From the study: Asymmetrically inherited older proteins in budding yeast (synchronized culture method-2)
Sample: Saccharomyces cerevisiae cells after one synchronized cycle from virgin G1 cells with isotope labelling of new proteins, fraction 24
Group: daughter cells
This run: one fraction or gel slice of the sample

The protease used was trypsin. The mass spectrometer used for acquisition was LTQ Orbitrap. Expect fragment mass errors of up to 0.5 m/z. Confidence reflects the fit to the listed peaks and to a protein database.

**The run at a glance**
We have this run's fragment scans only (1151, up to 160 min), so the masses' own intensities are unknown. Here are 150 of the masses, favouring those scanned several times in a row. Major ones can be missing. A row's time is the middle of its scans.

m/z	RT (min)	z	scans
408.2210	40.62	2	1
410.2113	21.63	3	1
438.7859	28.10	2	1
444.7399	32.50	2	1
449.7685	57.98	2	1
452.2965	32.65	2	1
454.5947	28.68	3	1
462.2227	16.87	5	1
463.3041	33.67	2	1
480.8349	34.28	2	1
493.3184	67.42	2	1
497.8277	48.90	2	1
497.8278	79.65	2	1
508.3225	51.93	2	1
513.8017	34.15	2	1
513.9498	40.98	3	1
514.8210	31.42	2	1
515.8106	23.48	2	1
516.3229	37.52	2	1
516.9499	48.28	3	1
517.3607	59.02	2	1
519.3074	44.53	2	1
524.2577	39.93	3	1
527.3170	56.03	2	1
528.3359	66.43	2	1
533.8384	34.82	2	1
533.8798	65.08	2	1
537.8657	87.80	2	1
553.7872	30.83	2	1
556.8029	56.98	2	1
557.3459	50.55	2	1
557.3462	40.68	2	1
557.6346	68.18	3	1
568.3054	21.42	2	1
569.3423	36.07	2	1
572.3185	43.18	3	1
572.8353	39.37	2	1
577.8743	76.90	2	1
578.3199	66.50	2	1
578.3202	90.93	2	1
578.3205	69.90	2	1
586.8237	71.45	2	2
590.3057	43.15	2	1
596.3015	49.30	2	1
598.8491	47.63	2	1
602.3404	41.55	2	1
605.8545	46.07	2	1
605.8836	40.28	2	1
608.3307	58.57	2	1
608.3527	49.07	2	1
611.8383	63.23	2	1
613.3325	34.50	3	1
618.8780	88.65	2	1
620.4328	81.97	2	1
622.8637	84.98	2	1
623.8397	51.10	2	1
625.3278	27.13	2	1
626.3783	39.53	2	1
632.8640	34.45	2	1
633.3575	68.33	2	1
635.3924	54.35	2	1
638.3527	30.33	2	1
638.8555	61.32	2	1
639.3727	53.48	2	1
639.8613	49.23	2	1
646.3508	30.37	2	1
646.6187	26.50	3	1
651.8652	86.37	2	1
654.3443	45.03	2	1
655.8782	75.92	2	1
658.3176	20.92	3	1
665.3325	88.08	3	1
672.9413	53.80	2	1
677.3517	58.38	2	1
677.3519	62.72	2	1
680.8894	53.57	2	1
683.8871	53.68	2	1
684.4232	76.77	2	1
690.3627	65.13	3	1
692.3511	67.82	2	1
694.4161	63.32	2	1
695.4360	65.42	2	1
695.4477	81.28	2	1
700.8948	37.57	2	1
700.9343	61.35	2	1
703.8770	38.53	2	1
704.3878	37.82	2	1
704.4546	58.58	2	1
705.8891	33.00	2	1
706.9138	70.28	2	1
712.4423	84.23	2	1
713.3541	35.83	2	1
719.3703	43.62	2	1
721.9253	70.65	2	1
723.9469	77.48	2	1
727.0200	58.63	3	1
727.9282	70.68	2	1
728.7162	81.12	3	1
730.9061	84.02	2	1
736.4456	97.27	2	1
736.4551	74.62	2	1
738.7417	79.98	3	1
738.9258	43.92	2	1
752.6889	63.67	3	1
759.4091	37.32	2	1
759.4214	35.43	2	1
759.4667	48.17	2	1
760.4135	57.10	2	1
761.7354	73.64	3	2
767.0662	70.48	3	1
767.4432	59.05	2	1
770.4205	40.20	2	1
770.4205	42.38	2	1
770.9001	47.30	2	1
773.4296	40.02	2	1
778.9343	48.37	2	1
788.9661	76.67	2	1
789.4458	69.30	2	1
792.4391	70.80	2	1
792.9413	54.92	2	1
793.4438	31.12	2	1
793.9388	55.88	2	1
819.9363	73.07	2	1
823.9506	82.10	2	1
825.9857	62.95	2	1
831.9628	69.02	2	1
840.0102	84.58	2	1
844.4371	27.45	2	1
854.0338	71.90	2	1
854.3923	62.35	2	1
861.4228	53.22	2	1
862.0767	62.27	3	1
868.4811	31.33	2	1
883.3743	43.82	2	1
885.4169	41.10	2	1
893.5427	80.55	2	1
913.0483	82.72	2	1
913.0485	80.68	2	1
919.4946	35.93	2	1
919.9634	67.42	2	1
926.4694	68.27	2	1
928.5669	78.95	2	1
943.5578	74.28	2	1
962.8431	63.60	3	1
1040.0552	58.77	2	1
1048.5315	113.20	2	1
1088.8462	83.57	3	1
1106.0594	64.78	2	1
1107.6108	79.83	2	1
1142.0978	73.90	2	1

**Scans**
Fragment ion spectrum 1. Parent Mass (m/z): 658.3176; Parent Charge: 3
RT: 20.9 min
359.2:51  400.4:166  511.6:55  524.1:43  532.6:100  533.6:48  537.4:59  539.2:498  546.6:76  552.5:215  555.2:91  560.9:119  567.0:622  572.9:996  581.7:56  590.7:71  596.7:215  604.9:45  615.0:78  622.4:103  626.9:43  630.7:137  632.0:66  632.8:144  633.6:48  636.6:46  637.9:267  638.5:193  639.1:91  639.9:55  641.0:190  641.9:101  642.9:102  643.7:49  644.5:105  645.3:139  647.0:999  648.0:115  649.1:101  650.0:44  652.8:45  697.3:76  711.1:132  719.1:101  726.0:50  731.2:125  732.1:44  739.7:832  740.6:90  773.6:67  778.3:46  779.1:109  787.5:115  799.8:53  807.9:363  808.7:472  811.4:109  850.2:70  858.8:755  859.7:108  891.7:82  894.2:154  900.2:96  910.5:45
Labelled peaks: b3 (359.2), y3 (400.4), b9^2 (532.6), y4 (537.4), y13^3 (539.2), y14^3 or b10-18^2 (572.9), b10^2 (581.7), y10^2 (632.8), y5 (697.3), y11^2 (711.1), b12^2 (719.1), y12^2 (739.7), b13^2 (787.5), y13^2 (807.9), y6 (811.4), y14^2 (858.8), y15^2 (894.2), b15^2 (900.2), y7 (910.5)
Proposed peptides:
1) WATHGRPEQVNC[Carbamidomethyl]HPQR (99%)
From: Glutamine--fructose-6-phosphate aminotransferase [isomerizing] (GFA1, P14742)

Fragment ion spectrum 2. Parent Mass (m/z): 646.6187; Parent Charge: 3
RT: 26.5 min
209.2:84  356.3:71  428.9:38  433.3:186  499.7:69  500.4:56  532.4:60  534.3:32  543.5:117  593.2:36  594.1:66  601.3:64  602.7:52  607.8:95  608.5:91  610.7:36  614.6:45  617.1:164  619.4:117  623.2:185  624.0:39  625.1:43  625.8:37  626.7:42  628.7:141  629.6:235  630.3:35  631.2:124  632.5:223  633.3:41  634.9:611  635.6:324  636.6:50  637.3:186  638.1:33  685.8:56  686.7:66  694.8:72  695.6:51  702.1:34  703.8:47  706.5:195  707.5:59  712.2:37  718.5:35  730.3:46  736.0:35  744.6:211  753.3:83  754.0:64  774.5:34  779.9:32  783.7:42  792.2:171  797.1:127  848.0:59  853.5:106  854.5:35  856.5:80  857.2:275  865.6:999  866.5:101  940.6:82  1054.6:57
Labelled peaks: b2 (209.2), b3 (356.3), y4 (433.3), b9^2 (499.7), y5 (532.4), b10^2 (543.5), b11-18^2 (607.8), b11^2 (617.1), y6 (619.4), y17^3 (623.2), y7 (706.5), y7 M+1 (707.5), b14-18^2 (744.6), b14^2 (753.3), y15^2 (792.2), b15^2 (797.1), y8 (853.5), y8 M+1 (854.5), a8 or y16-18^2 (856.5), y16^2 (865.6), y9 (940.6), y10 (1054.6)
Proposed peptides:
1) AHFC[Carbamidomethyl]GSSHNSFSSVSGNR (99%)
From: Serine/threonine-protein kinase SKY1 (SKY1, Q03656)

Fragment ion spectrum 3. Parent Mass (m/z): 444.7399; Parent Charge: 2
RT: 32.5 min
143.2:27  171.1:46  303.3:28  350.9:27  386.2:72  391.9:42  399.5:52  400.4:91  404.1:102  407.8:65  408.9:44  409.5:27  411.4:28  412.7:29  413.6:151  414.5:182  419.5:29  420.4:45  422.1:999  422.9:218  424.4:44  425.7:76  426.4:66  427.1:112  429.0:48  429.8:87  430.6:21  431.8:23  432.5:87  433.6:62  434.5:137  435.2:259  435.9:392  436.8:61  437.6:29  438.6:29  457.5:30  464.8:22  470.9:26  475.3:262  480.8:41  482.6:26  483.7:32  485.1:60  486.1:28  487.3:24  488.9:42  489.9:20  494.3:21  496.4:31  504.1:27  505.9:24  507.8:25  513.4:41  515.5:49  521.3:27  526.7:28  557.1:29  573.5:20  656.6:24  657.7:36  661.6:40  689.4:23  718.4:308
Labelled peaks: b2 (171.1), y8-18^2 (400.4), y4 (404.1), prec-18^2 (435.9), y5 (475.3), y7 (718.4)
Proposed peptides:
1) AVGWATAGR (99%)
From: Fatty acid elongase 1 (ELO1, P39540)

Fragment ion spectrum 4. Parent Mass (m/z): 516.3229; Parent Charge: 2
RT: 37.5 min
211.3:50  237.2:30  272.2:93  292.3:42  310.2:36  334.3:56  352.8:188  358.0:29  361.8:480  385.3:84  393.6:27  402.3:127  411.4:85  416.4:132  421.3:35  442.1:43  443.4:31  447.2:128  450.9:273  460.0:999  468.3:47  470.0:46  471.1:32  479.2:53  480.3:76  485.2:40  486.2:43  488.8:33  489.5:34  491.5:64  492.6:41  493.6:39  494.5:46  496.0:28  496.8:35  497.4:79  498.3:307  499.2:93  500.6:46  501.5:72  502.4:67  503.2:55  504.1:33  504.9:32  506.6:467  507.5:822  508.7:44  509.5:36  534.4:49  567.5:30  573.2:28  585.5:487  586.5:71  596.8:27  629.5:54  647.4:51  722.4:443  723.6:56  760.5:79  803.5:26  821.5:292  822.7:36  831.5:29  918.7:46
Labelled peaks: b2 (211.3), y2 (272.2), b3-18 (292.3), b3 (310.2), y6-18^2 (352.8), y6^2 (361.8), y3 (385.3), y7-18^2 (402.3), y7^2 (411.4), b4 (447.2), y8-18^2 (450.9), y8^2 (460.0), y4-18 (480.3), y4 (498.3), y4 M+1 (499.2), prec-18^2 (507.5), b5 (534.4), y5 (585.5), y5 M+1 (586.5), b6-18 (629.5), b6 (647.4), y6 (722.4), y6 M+1 (723.6), b7 (760.5), y7-18 (803.5), y7 (821.5), y8 (918.7)
Proposed peptides:
1) IPVHSIIPR (99%)
From: Ubiquitin carboxyl-terminal hydrolase 3 (UBP3, Q01477)

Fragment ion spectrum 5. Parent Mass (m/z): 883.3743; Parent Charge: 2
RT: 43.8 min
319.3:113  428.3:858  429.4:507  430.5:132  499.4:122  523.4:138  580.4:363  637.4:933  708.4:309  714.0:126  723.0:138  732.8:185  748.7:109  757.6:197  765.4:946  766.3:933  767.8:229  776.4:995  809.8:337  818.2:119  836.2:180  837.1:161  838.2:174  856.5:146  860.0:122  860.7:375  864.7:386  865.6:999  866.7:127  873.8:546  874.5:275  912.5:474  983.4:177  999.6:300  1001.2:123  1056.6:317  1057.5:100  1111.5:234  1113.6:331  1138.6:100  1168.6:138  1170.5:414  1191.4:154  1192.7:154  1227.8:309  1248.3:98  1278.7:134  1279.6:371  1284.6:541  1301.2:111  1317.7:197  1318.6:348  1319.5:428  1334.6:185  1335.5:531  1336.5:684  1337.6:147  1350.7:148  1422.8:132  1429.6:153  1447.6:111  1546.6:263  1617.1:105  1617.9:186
Labelled peaks: y3 (319.3), y5 (523.4), y6 (580.4), y7 (637.4), y8 (708.4), y17-18^2 (714.0), y17^2 (723.0), y18-18^2 (757.6), y9 (765.4), y19^2 (809.8), y10 (912.5), b11-18 (983.4), y11 (999.6), y12 (1056.6), y12 M+1 (1057.5), b13-18 (1111.5), y13 (1113.6), b14-18 (1168.6), y14 (1170.5), y15 (1227.8), y16 (1284.6), b17-18 (1429.6), b17 (1447.6)
Proposed peptides:
1) FSSC[Carbamidomethyl]GGGGGSFGAGGGFGSR (99%)
From: Keratin, type II cytoskeletal 1 (KRT1, P04264, Homo sapiens) (or a close relative), a common contaminant

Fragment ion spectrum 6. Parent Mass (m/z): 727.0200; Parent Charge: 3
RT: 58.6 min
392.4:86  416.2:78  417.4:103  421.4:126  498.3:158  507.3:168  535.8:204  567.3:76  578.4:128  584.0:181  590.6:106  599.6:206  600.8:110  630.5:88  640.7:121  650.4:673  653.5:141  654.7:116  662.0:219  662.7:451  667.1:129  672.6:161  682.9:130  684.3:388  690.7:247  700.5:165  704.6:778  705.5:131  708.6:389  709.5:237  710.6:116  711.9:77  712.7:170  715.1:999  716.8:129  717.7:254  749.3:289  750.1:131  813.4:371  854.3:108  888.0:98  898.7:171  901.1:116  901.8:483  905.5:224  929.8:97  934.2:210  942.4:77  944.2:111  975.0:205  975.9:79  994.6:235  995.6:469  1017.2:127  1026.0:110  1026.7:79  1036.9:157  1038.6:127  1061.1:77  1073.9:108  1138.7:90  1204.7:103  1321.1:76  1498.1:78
Labelled peaks: b4-18 (417.4), y6^2 (421.4), y9^2 (578.4), b10-18^2 or b15^3 (584.0), y16^3 (650.4), y17^3 (684.3), y5 (704.6), y5 M+1 (705.5), y7 (898.7), y15^2 (901.8), y8 (995.6), y17^2 (1026.0), y12 (1498.1)
Proposed peptides:
1) ETFGLK[Label:13C(6)]PMNC[Carbamidomethyl]PGHC[Carbamidomethyl]LMFK[Label:13C(6)] (99%)
From: Threonine--tRNA ligase, cytoplasmic (THS1, P04801)

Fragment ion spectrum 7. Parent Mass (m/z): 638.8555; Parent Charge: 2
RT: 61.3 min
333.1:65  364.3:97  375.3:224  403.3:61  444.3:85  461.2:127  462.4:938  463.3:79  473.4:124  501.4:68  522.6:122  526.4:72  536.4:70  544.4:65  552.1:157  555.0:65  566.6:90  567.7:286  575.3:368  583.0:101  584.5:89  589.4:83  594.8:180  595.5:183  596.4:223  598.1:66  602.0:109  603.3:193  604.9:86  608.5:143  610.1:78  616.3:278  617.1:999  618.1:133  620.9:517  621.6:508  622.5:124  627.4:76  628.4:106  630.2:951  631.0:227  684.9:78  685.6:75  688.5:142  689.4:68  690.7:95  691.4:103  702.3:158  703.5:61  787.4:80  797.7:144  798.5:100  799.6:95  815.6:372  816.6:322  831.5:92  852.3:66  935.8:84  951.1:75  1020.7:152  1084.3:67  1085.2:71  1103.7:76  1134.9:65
Labelled peaks: y3 (375.3), b5-17 or y4-18 (444.3), b5 (461.2), y4 (462.4), y4 M+1 (463.3), y5 (575.3), b6 (589.4), prec-18^2 (630.2), y6 (688.5), y6 M+1 (689.4), b7 (702.3), b7 M+1 (703.5), b8 (815.6), y7 (816.6), y9 (1020.7)
Proposed peptides:
1) AANGFQLISTVR (99%)
From: Midasin (MDN1, Q12019)

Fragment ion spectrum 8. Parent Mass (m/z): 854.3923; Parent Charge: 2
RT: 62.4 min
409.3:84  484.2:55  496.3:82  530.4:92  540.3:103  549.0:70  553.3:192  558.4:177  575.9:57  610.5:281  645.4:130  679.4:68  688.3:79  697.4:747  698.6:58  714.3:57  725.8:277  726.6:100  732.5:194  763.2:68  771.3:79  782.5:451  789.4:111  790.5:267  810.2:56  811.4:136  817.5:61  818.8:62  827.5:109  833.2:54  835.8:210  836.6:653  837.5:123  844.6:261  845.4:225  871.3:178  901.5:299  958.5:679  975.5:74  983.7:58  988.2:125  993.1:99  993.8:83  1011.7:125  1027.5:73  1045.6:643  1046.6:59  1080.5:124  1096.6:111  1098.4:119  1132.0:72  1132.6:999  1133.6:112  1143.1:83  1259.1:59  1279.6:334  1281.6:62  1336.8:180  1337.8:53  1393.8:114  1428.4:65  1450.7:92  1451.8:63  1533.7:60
Labelled peaks: y3 (409.3), y4 (496.3), y5 (553.3), b7-18 (558.4), y6 (610.5), b8-18 (645.4), y7-18 (679.4), y15-18^2 (688.3), y7 (697.4), y7 M+1 (698.6), y16^2 (725.8), b9-18 (732.5), y17^2 (782.5), b10-18 (789.4), y8-17 (827.5), y8 (844.6), y9 (901.5), y10 (958.5), b12 (1011.7), y11-18 (1027.5), y11 (1045.6), y11 M+1 (1046.6), b13-18 (1080.5), y12 (1132.6), y12 M+1 (1133.6), y13 (1279.6), b16-18 (1281.6), y14 (1336.8), y14 M+1 (1337.8), y15 (1393.8), y16 (1450.7), y16 M+1 (1451.8), b18 (1533.7)
Proposed peptides:
1) GSLGGGFSSGGFSGGSFSR (99%)
From: Keratin, type I cytoskeletal 10 (KRT10, P13645, Homo sapiens) (or a close relative), a common contaminant

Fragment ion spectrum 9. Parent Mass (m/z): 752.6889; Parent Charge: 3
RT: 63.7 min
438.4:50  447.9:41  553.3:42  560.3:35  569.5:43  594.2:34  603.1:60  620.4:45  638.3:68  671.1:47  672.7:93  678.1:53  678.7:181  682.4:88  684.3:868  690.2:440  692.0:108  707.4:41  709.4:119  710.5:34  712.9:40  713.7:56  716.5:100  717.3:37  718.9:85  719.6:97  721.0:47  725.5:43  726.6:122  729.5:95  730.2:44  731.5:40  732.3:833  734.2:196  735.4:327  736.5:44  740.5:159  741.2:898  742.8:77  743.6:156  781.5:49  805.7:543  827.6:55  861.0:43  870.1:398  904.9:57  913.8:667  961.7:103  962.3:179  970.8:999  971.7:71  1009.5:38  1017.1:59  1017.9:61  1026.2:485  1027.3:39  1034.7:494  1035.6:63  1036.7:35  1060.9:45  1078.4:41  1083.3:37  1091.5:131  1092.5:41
Labelled peaks: y3 (438.4), y4 (553.3), y9^2 (569.5), b12-18^2 (672.7), y5 (682.4), y17^3 (690.2), y11^2 (692.0), b13-18^2 (729.5), y6 (781.5), y13^2 (805.7), y14^2 (870.1), y15^2 (913.8), y16-18^2 (961.7), y16^2 (970.8), y8 (1009.5), y17^2 (1034.7)
Proposed peptides:
1) TSQNSELNNMQDLVEDYKK (99%)
From: Keratin, type II cytoskeletal 2 epidermal (KRT2, P35908, Homo sapiens) (or a close relative), a common contaminant

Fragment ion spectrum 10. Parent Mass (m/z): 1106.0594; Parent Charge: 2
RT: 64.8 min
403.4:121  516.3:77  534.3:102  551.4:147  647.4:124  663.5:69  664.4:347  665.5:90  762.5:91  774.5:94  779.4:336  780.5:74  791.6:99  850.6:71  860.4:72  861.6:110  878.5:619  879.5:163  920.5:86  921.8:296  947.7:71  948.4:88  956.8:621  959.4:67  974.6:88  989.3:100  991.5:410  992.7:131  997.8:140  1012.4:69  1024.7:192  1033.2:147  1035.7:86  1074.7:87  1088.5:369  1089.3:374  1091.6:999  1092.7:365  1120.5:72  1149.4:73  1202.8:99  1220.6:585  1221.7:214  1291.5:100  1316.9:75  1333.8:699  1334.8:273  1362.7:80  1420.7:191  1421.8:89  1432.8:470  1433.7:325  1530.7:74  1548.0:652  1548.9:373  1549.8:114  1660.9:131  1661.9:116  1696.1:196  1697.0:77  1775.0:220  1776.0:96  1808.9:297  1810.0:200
Labelled peaks: y4 (403.4), y5 (516.3), b5-17 (534.3), b5 (551.4), b6-17 (647.4), y6 (663.5), b6 (664.4), b6 M+1 (665.5), b7-17 (762.5), y14^2 or y7-17 (774.5), b7 (779.4), b7 M+1 (780.5), y7 (791.6), a8 (850.6), b8-18 (860.4), b8-17 (861.6), b8 (878.5), b8 M+1 (879.5), y8 (920.5), y17-18^2 (947.7), y17^2 (956.8), b9-17 (974.6), b9 (991.5), b9 M+1 (992.7), b18^2 (997.8), b19^2 (1033.2), y10-17 (1074.7), y10 (1091.6), y10 M+1 (1092.7), b10 (1120.5), y11 (1220.6), y11 M+1 (1221.7), b12 (1291.5), y12 (1333.8), y12 M+1 (1334.8), b13 (1420.7), b13 M+1 (1421.8), y13 (1432.8), y13 M+1 (1433.7), y14 (1548.0), y14 M+1 (1548.9), y15 (1660.9), y15 M+1 (1661.9), y16 (1775.0), y16 M+1 (1776.0), b16 (1808.9), b16 M+1 (1810.0)
Proposed peptides:
1) LGEHNIDVLEGNEQFINAAK (99%)
From: Trypsin (P00761, Sus scrofa), a common contaminant

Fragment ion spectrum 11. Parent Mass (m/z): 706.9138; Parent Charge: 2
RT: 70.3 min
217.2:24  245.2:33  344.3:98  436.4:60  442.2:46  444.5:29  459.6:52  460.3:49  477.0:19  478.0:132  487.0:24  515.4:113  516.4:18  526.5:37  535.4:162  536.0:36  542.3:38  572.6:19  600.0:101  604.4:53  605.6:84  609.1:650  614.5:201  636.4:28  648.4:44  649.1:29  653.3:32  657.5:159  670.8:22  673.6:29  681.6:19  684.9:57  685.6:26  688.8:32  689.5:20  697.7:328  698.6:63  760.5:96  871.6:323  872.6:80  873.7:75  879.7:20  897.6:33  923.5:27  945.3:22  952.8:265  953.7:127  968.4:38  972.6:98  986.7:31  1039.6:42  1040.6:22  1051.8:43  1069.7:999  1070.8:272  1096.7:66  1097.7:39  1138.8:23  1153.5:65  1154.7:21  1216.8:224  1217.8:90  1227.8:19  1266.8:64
Labelled peaks: b3 (344.3), y9^2 (436.4), y10-18^2 (478.0), y10^2 (487.0), y11^2 (535.4), b5 (542.3), y12-18^2 (600.0), y12^2 (609.1), y13^2 (657.5), y7 (673.6), prec-18^2 (697.7), y9 (871.6), y9 M+1 (872.6), y10 (972.6), y11-18 (1051.8), y11 (1069.7), y11 M+1 (1070.8), b12 (1153.5), b12 M+1 (1154.7), y12 (1216.8), y12 M+1 (1217.8), b13 (1266.8)
Proposed peptides:
1) VPFPTPTTIGAAIK (99%)
From: NADPH--cytochrome P450 reductase (NCP1, P16603)

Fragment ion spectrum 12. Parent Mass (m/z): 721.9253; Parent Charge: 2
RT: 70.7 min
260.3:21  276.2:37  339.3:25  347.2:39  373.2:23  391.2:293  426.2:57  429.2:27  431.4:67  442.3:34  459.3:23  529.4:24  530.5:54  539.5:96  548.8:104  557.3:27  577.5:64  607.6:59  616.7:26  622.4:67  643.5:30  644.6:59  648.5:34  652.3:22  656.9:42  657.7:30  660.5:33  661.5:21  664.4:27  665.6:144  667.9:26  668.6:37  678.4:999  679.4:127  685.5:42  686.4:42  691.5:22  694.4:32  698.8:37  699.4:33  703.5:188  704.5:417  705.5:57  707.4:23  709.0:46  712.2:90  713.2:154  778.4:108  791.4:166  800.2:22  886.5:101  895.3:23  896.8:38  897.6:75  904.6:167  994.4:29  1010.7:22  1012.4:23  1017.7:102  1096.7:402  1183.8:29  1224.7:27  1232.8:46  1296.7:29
Labelled peaks: y2 (260.3), b4 (426.2), y4-17 (442.3), y4 (459.3), y5 (530.5), b5 (539.5), y12^2 (665.6), prec-18^2 (713.2), y7 (791.4), y8-18 (886.5), y8 (904.6), y9 (1017.7), b11 (1183.8), y11 (1232.8), b12 (1296.7)
Proposed peptides:
1) IPSQLIFNAQALK (99%)
From: Nucleoporin NUP145 (NUP145, P49687)

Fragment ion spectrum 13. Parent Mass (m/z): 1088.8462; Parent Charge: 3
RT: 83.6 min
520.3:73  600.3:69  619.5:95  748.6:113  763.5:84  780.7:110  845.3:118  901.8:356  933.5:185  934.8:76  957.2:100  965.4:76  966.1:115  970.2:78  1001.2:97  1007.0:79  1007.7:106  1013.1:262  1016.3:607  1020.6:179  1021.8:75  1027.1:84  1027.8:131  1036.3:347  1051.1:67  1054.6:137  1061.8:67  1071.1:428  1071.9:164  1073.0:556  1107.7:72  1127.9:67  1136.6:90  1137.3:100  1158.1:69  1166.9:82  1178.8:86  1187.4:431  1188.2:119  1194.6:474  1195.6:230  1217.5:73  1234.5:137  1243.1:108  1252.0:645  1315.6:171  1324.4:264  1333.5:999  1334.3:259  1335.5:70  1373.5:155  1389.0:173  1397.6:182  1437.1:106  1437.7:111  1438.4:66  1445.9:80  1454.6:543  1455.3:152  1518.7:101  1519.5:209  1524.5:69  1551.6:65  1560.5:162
Labelled peaks: y5 (520.3), b5 (600.3), y6 (619.5), y7 (748.6), b6 (763.5), y15^2 (780.7), y16^2 (845.3), y17^2 (901.8), y9 (933.5), y26^3 (970.2), y27^3 (1013.1), y19^2 (1016.3), y10 (1020.6), y10 M+1 (1021.8), b17-18^2 (1027.1), b17^2 (1036.3), y20^2 (1073.0), y11 (1107.7), y21^2 (1136.6), b20^2 (1166.9), y22^2 (1187.4), y12 (1194.6), y12 M+1 (1195.6), b10-17 (1217.5), b10 (1234.5), y23^2 (1252.0), y24^2 (1333.5), b24^2 (1373.5), y25^2 (1397.6), b25^2 (1437.1), y26^2 (1454.6), y27^2 (1518.7), b27^2 (1524.5)
Proposed peptides:
1) DIENQYETQITQIEHEVSSSGQEVQSSAK (99%)
From: Keratin, type I cytoskeletal 9 (KRT9, P35527, Homo sapiens) (or a close relative), a common contaminant

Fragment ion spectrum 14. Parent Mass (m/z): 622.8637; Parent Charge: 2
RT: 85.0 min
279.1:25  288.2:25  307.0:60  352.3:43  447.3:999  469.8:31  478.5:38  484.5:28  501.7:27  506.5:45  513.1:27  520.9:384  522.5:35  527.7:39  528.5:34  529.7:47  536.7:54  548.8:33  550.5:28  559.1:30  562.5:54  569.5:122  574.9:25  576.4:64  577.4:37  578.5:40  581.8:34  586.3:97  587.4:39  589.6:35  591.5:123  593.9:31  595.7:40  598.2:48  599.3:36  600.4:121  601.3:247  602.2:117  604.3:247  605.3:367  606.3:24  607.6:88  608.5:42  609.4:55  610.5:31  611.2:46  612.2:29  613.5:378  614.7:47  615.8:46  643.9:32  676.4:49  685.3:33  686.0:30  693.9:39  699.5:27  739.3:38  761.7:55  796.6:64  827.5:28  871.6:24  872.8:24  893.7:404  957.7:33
Labelled peaks: y2 (288.2), b3 (352.3), y9^2 (447.3), b5 (506.5), y10^2 (520.9), y5 (569.5), a6 (591.5), b6-18 (601.3), b6-18 M+1 (602.2), prec-18^2 (613.5), b7 (676.4), y8 (796.6), y9 (893.7), b10 (957.7)
Proposed peptides:
1) GFFPGLGPALLR (99%)
From: Mitochondrial carnitine carrier (CRC1, Q12289)

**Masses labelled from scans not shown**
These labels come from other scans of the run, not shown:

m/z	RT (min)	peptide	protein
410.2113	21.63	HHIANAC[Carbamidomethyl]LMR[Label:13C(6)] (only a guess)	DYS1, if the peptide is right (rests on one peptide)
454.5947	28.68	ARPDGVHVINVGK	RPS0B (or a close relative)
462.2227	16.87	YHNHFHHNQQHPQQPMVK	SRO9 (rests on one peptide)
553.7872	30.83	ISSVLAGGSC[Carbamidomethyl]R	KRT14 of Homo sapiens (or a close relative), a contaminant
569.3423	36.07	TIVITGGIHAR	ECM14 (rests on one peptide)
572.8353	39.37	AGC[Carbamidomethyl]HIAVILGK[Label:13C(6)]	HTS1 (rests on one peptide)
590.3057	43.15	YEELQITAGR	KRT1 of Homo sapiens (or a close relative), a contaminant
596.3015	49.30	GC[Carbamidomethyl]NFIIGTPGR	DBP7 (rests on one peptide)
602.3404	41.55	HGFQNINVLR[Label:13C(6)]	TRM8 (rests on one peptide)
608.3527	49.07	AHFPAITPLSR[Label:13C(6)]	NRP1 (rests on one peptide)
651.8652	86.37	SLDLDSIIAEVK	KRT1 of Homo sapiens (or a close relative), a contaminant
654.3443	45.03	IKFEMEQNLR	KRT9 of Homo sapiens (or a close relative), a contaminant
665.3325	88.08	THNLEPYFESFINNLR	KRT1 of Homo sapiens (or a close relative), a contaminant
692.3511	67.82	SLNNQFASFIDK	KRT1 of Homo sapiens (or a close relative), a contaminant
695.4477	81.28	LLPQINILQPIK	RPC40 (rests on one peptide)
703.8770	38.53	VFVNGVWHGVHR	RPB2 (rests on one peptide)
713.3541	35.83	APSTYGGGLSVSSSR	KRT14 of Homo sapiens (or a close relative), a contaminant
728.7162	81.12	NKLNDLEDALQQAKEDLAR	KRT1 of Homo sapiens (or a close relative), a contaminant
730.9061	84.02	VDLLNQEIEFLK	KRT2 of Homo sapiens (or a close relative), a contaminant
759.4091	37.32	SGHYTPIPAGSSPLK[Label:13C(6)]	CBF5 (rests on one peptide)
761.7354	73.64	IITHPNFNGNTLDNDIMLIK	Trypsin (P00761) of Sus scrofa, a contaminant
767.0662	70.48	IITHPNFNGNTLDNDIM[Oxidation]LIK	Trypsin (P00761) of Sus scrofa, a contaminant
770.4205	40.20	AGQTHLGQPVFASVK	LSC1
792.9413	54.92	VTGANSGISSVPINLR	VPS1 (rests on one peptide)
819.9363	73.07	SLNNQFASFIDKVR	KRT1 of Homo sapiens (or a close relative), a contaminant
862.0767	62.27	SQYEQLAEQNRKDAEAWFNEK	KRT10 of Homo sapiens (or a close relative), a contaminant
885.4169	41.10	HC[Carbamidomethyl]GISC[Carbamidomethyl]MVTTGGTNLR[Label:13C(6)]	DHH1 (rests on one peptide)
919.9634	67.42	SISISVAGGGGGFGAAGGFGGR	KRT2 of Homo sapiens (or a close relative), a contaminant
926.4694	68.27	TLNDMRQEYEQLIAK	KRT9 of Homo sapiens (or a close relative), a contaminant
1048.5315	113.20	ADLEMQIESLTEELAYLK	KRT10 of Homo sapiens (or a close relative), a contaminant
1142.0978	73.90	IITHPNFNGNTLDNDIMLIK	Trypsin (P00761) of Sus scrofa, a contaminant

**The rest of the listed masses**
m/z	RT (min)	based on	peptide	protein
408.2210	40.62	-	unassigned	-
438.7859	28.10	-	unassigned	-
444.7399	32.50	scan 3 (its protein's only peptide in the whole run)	AVGWATAGR	ELO1 (rests on one peptide)
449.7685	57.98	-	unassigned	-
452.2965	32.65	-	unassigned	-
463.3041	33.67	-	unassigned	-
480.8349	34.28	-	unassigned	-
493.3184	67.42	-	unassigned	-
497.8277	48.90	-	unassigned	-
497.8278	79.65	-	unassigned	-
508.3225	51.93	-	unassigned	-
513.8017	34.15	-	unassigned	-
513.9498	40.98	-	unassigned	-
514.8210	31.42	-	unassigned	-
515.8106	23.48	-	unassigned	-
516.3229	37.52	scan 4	IPVHSIIPR	UBP3
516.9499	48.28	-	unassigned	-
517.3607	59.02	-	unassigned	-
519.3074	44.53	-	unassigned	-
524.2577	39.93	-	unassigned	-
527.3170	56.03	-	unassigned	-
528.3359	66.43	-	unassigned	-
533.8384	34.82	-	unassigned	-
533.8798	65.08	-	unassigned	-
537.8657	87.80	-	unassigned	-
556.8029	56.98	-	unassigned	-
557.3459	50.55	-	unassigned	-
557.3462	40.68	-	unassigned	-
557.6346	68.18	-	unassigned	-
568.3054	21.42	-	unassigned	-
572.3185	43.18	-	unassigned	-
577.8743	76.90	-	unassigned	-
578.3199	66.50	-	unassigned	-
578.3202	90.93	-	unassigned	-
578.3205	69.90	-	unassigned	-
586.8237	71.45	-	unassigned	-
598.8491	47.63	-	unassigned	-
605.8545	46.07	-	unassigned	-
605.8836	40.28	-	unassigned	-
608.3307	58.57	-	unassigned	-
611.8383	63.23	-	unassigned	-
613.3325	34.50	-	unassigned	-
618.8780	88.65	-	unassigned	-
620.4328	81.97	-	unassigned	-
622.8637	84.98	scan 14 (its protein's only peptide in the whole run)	GFFPGLGPALLR	CRC1 (rests on one peptide)
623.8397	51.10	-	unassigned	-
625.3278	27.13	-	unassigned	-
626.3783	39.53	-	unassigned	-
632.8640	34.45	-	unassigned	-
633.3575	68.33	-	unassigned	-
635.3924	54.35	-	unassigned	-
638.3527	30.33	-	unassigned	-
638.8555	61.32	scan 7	AANGFQLISTVR	MDN1
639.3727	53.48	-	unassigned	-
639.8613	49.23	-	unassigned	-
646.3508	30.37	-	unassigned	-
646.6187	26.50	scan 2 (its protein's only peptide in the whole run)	AHFC[Carbamidomethyl]GSSHNSFSSVSGNR	SKY1 (rests on one peptide)
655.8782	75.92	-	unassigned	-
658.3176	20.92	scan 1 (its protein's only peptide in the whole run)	WATHGRPEQVNC[Carbamidomethyl]HPQR	GFA1 (rests on one peptide)
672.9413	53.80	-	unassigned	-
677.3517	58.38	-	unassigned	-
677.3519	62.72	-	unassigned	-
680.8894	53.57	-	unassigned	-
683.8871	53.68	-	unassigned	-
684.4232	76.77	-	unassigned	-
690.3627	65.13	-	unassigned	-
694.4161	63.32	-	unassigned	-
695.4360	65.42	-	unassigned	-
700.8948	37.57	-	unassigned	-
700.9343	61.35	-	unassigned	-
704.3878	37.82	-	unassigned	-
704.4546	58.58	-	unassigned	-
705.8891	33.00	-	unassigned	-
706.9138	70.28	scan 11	VPFPTPTTIGAAIK	NCP1
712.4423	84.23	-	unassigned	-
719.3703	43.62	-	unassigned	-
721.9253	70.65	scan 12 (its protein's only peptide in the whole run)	IPSQLIFNAQALK	NUP145 (rests on one peptide)
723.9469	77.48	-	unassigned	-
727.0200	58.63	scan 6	ETFGLK[Label:13C(6)]PMNC[Carbamidomethyl]PGHC[Carbamidomethyl]LMFK[Label:13C(6)]	THS1
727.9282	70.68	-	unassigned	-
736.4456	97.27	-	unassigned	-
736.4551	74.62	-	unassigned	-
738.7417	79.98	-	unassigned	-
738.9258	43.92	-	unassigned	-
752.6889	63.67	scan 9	TSQNSELNNMQDLVEDYKK	KRT2 of Homo sapiens (or a close relative), a contaminant
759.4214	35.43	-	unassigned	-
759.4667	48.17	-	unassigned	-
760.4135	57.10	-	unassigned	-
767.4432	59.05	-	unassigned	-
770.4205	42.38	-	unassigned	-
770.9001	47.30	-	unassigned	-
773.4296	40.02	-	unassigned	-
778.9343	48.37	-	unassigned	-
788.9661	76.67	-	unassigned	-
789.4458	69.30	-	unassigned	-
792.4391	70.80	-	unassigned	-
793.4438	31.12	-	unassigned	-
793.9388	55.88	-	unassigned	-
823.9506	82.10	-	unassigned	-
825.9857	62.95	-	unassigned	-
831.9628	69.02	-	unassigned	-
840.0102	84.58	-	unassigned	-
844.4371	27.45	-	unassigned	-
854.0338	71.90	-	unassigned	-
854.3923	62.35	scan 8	GSLGGGFSSGGFSGGSFSR	KRT10 of Homo sapiens (or a close relative), a contaminant
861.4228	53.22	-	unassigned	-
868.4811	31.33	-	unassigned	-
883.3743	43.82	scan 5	FSSC[Carbamidomethyl]GGGGGSFGAGGGFGSR	KRT1 of Homo sapiens (or a close relative), a contaminant
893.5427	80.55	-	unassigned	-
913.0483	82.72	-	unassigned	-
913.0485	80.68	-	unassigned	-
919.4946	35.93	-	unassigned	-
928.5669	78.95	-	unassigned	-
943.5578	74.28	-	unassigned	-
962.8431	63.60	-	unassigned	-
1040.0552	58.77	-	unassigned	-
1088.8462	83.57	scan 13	DIENQYETQITQIEHEVSSSGQEVQSSAK	KRT9 of Homo sapiens (or a close relative), a contaminant
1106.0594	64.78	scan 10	LGEHNIDVLEGNEQFINAAK	Trypsin (P00761) of Sus scrofa, a contaminant
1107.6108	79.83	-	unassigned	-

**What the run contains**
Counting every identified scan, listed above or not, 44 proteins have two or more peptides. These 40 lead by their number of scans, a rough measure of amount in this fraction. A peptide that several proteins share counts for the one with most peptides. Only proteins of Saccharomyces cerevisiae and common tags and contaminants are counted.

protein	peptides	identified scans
Large ribosomal subunit protein uL2B (RPL2B, P0CX46)	2	26
Pyruvate kinase 1 (CDC19, P00549)	2	25
Large ribosomal subunit protein eL19A (RPL19A, P0CX82)	2	25
Small ribosomal subunit protein eS17B (RPS17B, P14127) (or a close relative)	2	21
Magnesium-activated aldehyde dehydrogenase, cytosolic (ALD6, P54115)	2	15
Keratin, type II cytoskeletal 1 (KRT1, P04264, Homo sapiens), a common contaminant	9	12
Keratin, type I cytoskeletal 10 (KRT10, P13645, Homo sapiens), a common contaminant	6	10
Trypsin (P00761, Sus scrofa), a common contaminant	5	10
Enolase 2 (ENO2, P00925)	2	10
Glyceraldehyde-3-phosphate dehydrogenase 3 (TDH3, P00359) (or a close relative)	3	9
Keratin, type I cytoskeletal 9 (KRT9, P35527, Homo sapiens), a common contaminant	8	8
Keratin, type II cytoskeletal 2 epidermal (KRT2, P35908, Homo sapiens), a common contaminant	7	8
Fatty acid synthase subunit alpha (FAS2, P19097)	4	8
Small ribosomal subunit protein uS13A (RPS18A, P0CX55)	2	7
Large ribosomal subunit protein uL30A (RPL7A, P05737) (or a close relative)	2	6
Mitochondrial phosphate carrier protein (MIR1, P23641)	3	5
ATP-dependent RNA helicase eIF4A (TIF1, P10081)	2	5
Multifunctional protein URA2 (URA2, P07259)	3	4
Large ribosomal subunit protein uL4A (RPL4A, P10664) (or a close relative)	2	4
Large ribosomal subunit protein uL11A (RPL12A, P0CX53)	2	4
ATP-dependent 6-phosphofructokinase subunit alpha (PFK1, P16861)	3	3
NADPH--cytochrome P450 reductase (NCP1, P16603)	3	3
Fatty acid synthase subunit beta (FAS1, P07149)	3	3
Succinate--CoA ligase [ADP-forming] subunit alpha, mitochondrial (LSC1, P53598)	3	3
Keratin, type II cytoskeletal 6A (KRT6A, P02538, Homo sapiens), a common contaminant	3	3
Keratin, type I cytoskeletal 14 (KRT14, P02533, Homo sapiens), a common contaminant	3	3
6-phosphogluconate dehydrogenase, decarboxylating 1 (GND1, P38720) (or a close relative)	2	3
NADPH-dependent aldose reductase GRE3 (GRE3, P38715)	2	3
Small ribosomal subunit protein uS8A (RPS22A, P0C0W1) (or a close relative)	2	3
Small ribosomal subunit protein uS7 (RPS5, P26783)	2	3
Acetyl-CoA carboxylase (ACC1, Q00955)	2	2
Small ribosomal subunit protein uS17A (RPS11A, P0CX47)	2	2
Small ribosomal subunit protein uS2B (RPS0B, P46654) (or a close relative)	2	2
Midasin (MDN1, Q12019)	2	2
eIF-2-alpha kinase activator GCN1 (GCN1, P33892)	2	2
ATP-dependent 6-phosphofructokinase subunit beta (PFK2, P16862)	2	2
Protein transport protein SEC31 (SEC31, P38968)	2	2
Threonine--tRNA ligase, cytoplasmic (THS1, P04801)	2	2
Ubiquitin carboxyl-terminal hydrolase 3 (UBP3, Q01477)	2	2
Heat shock protein 104 (HSP104, P31539)	2	2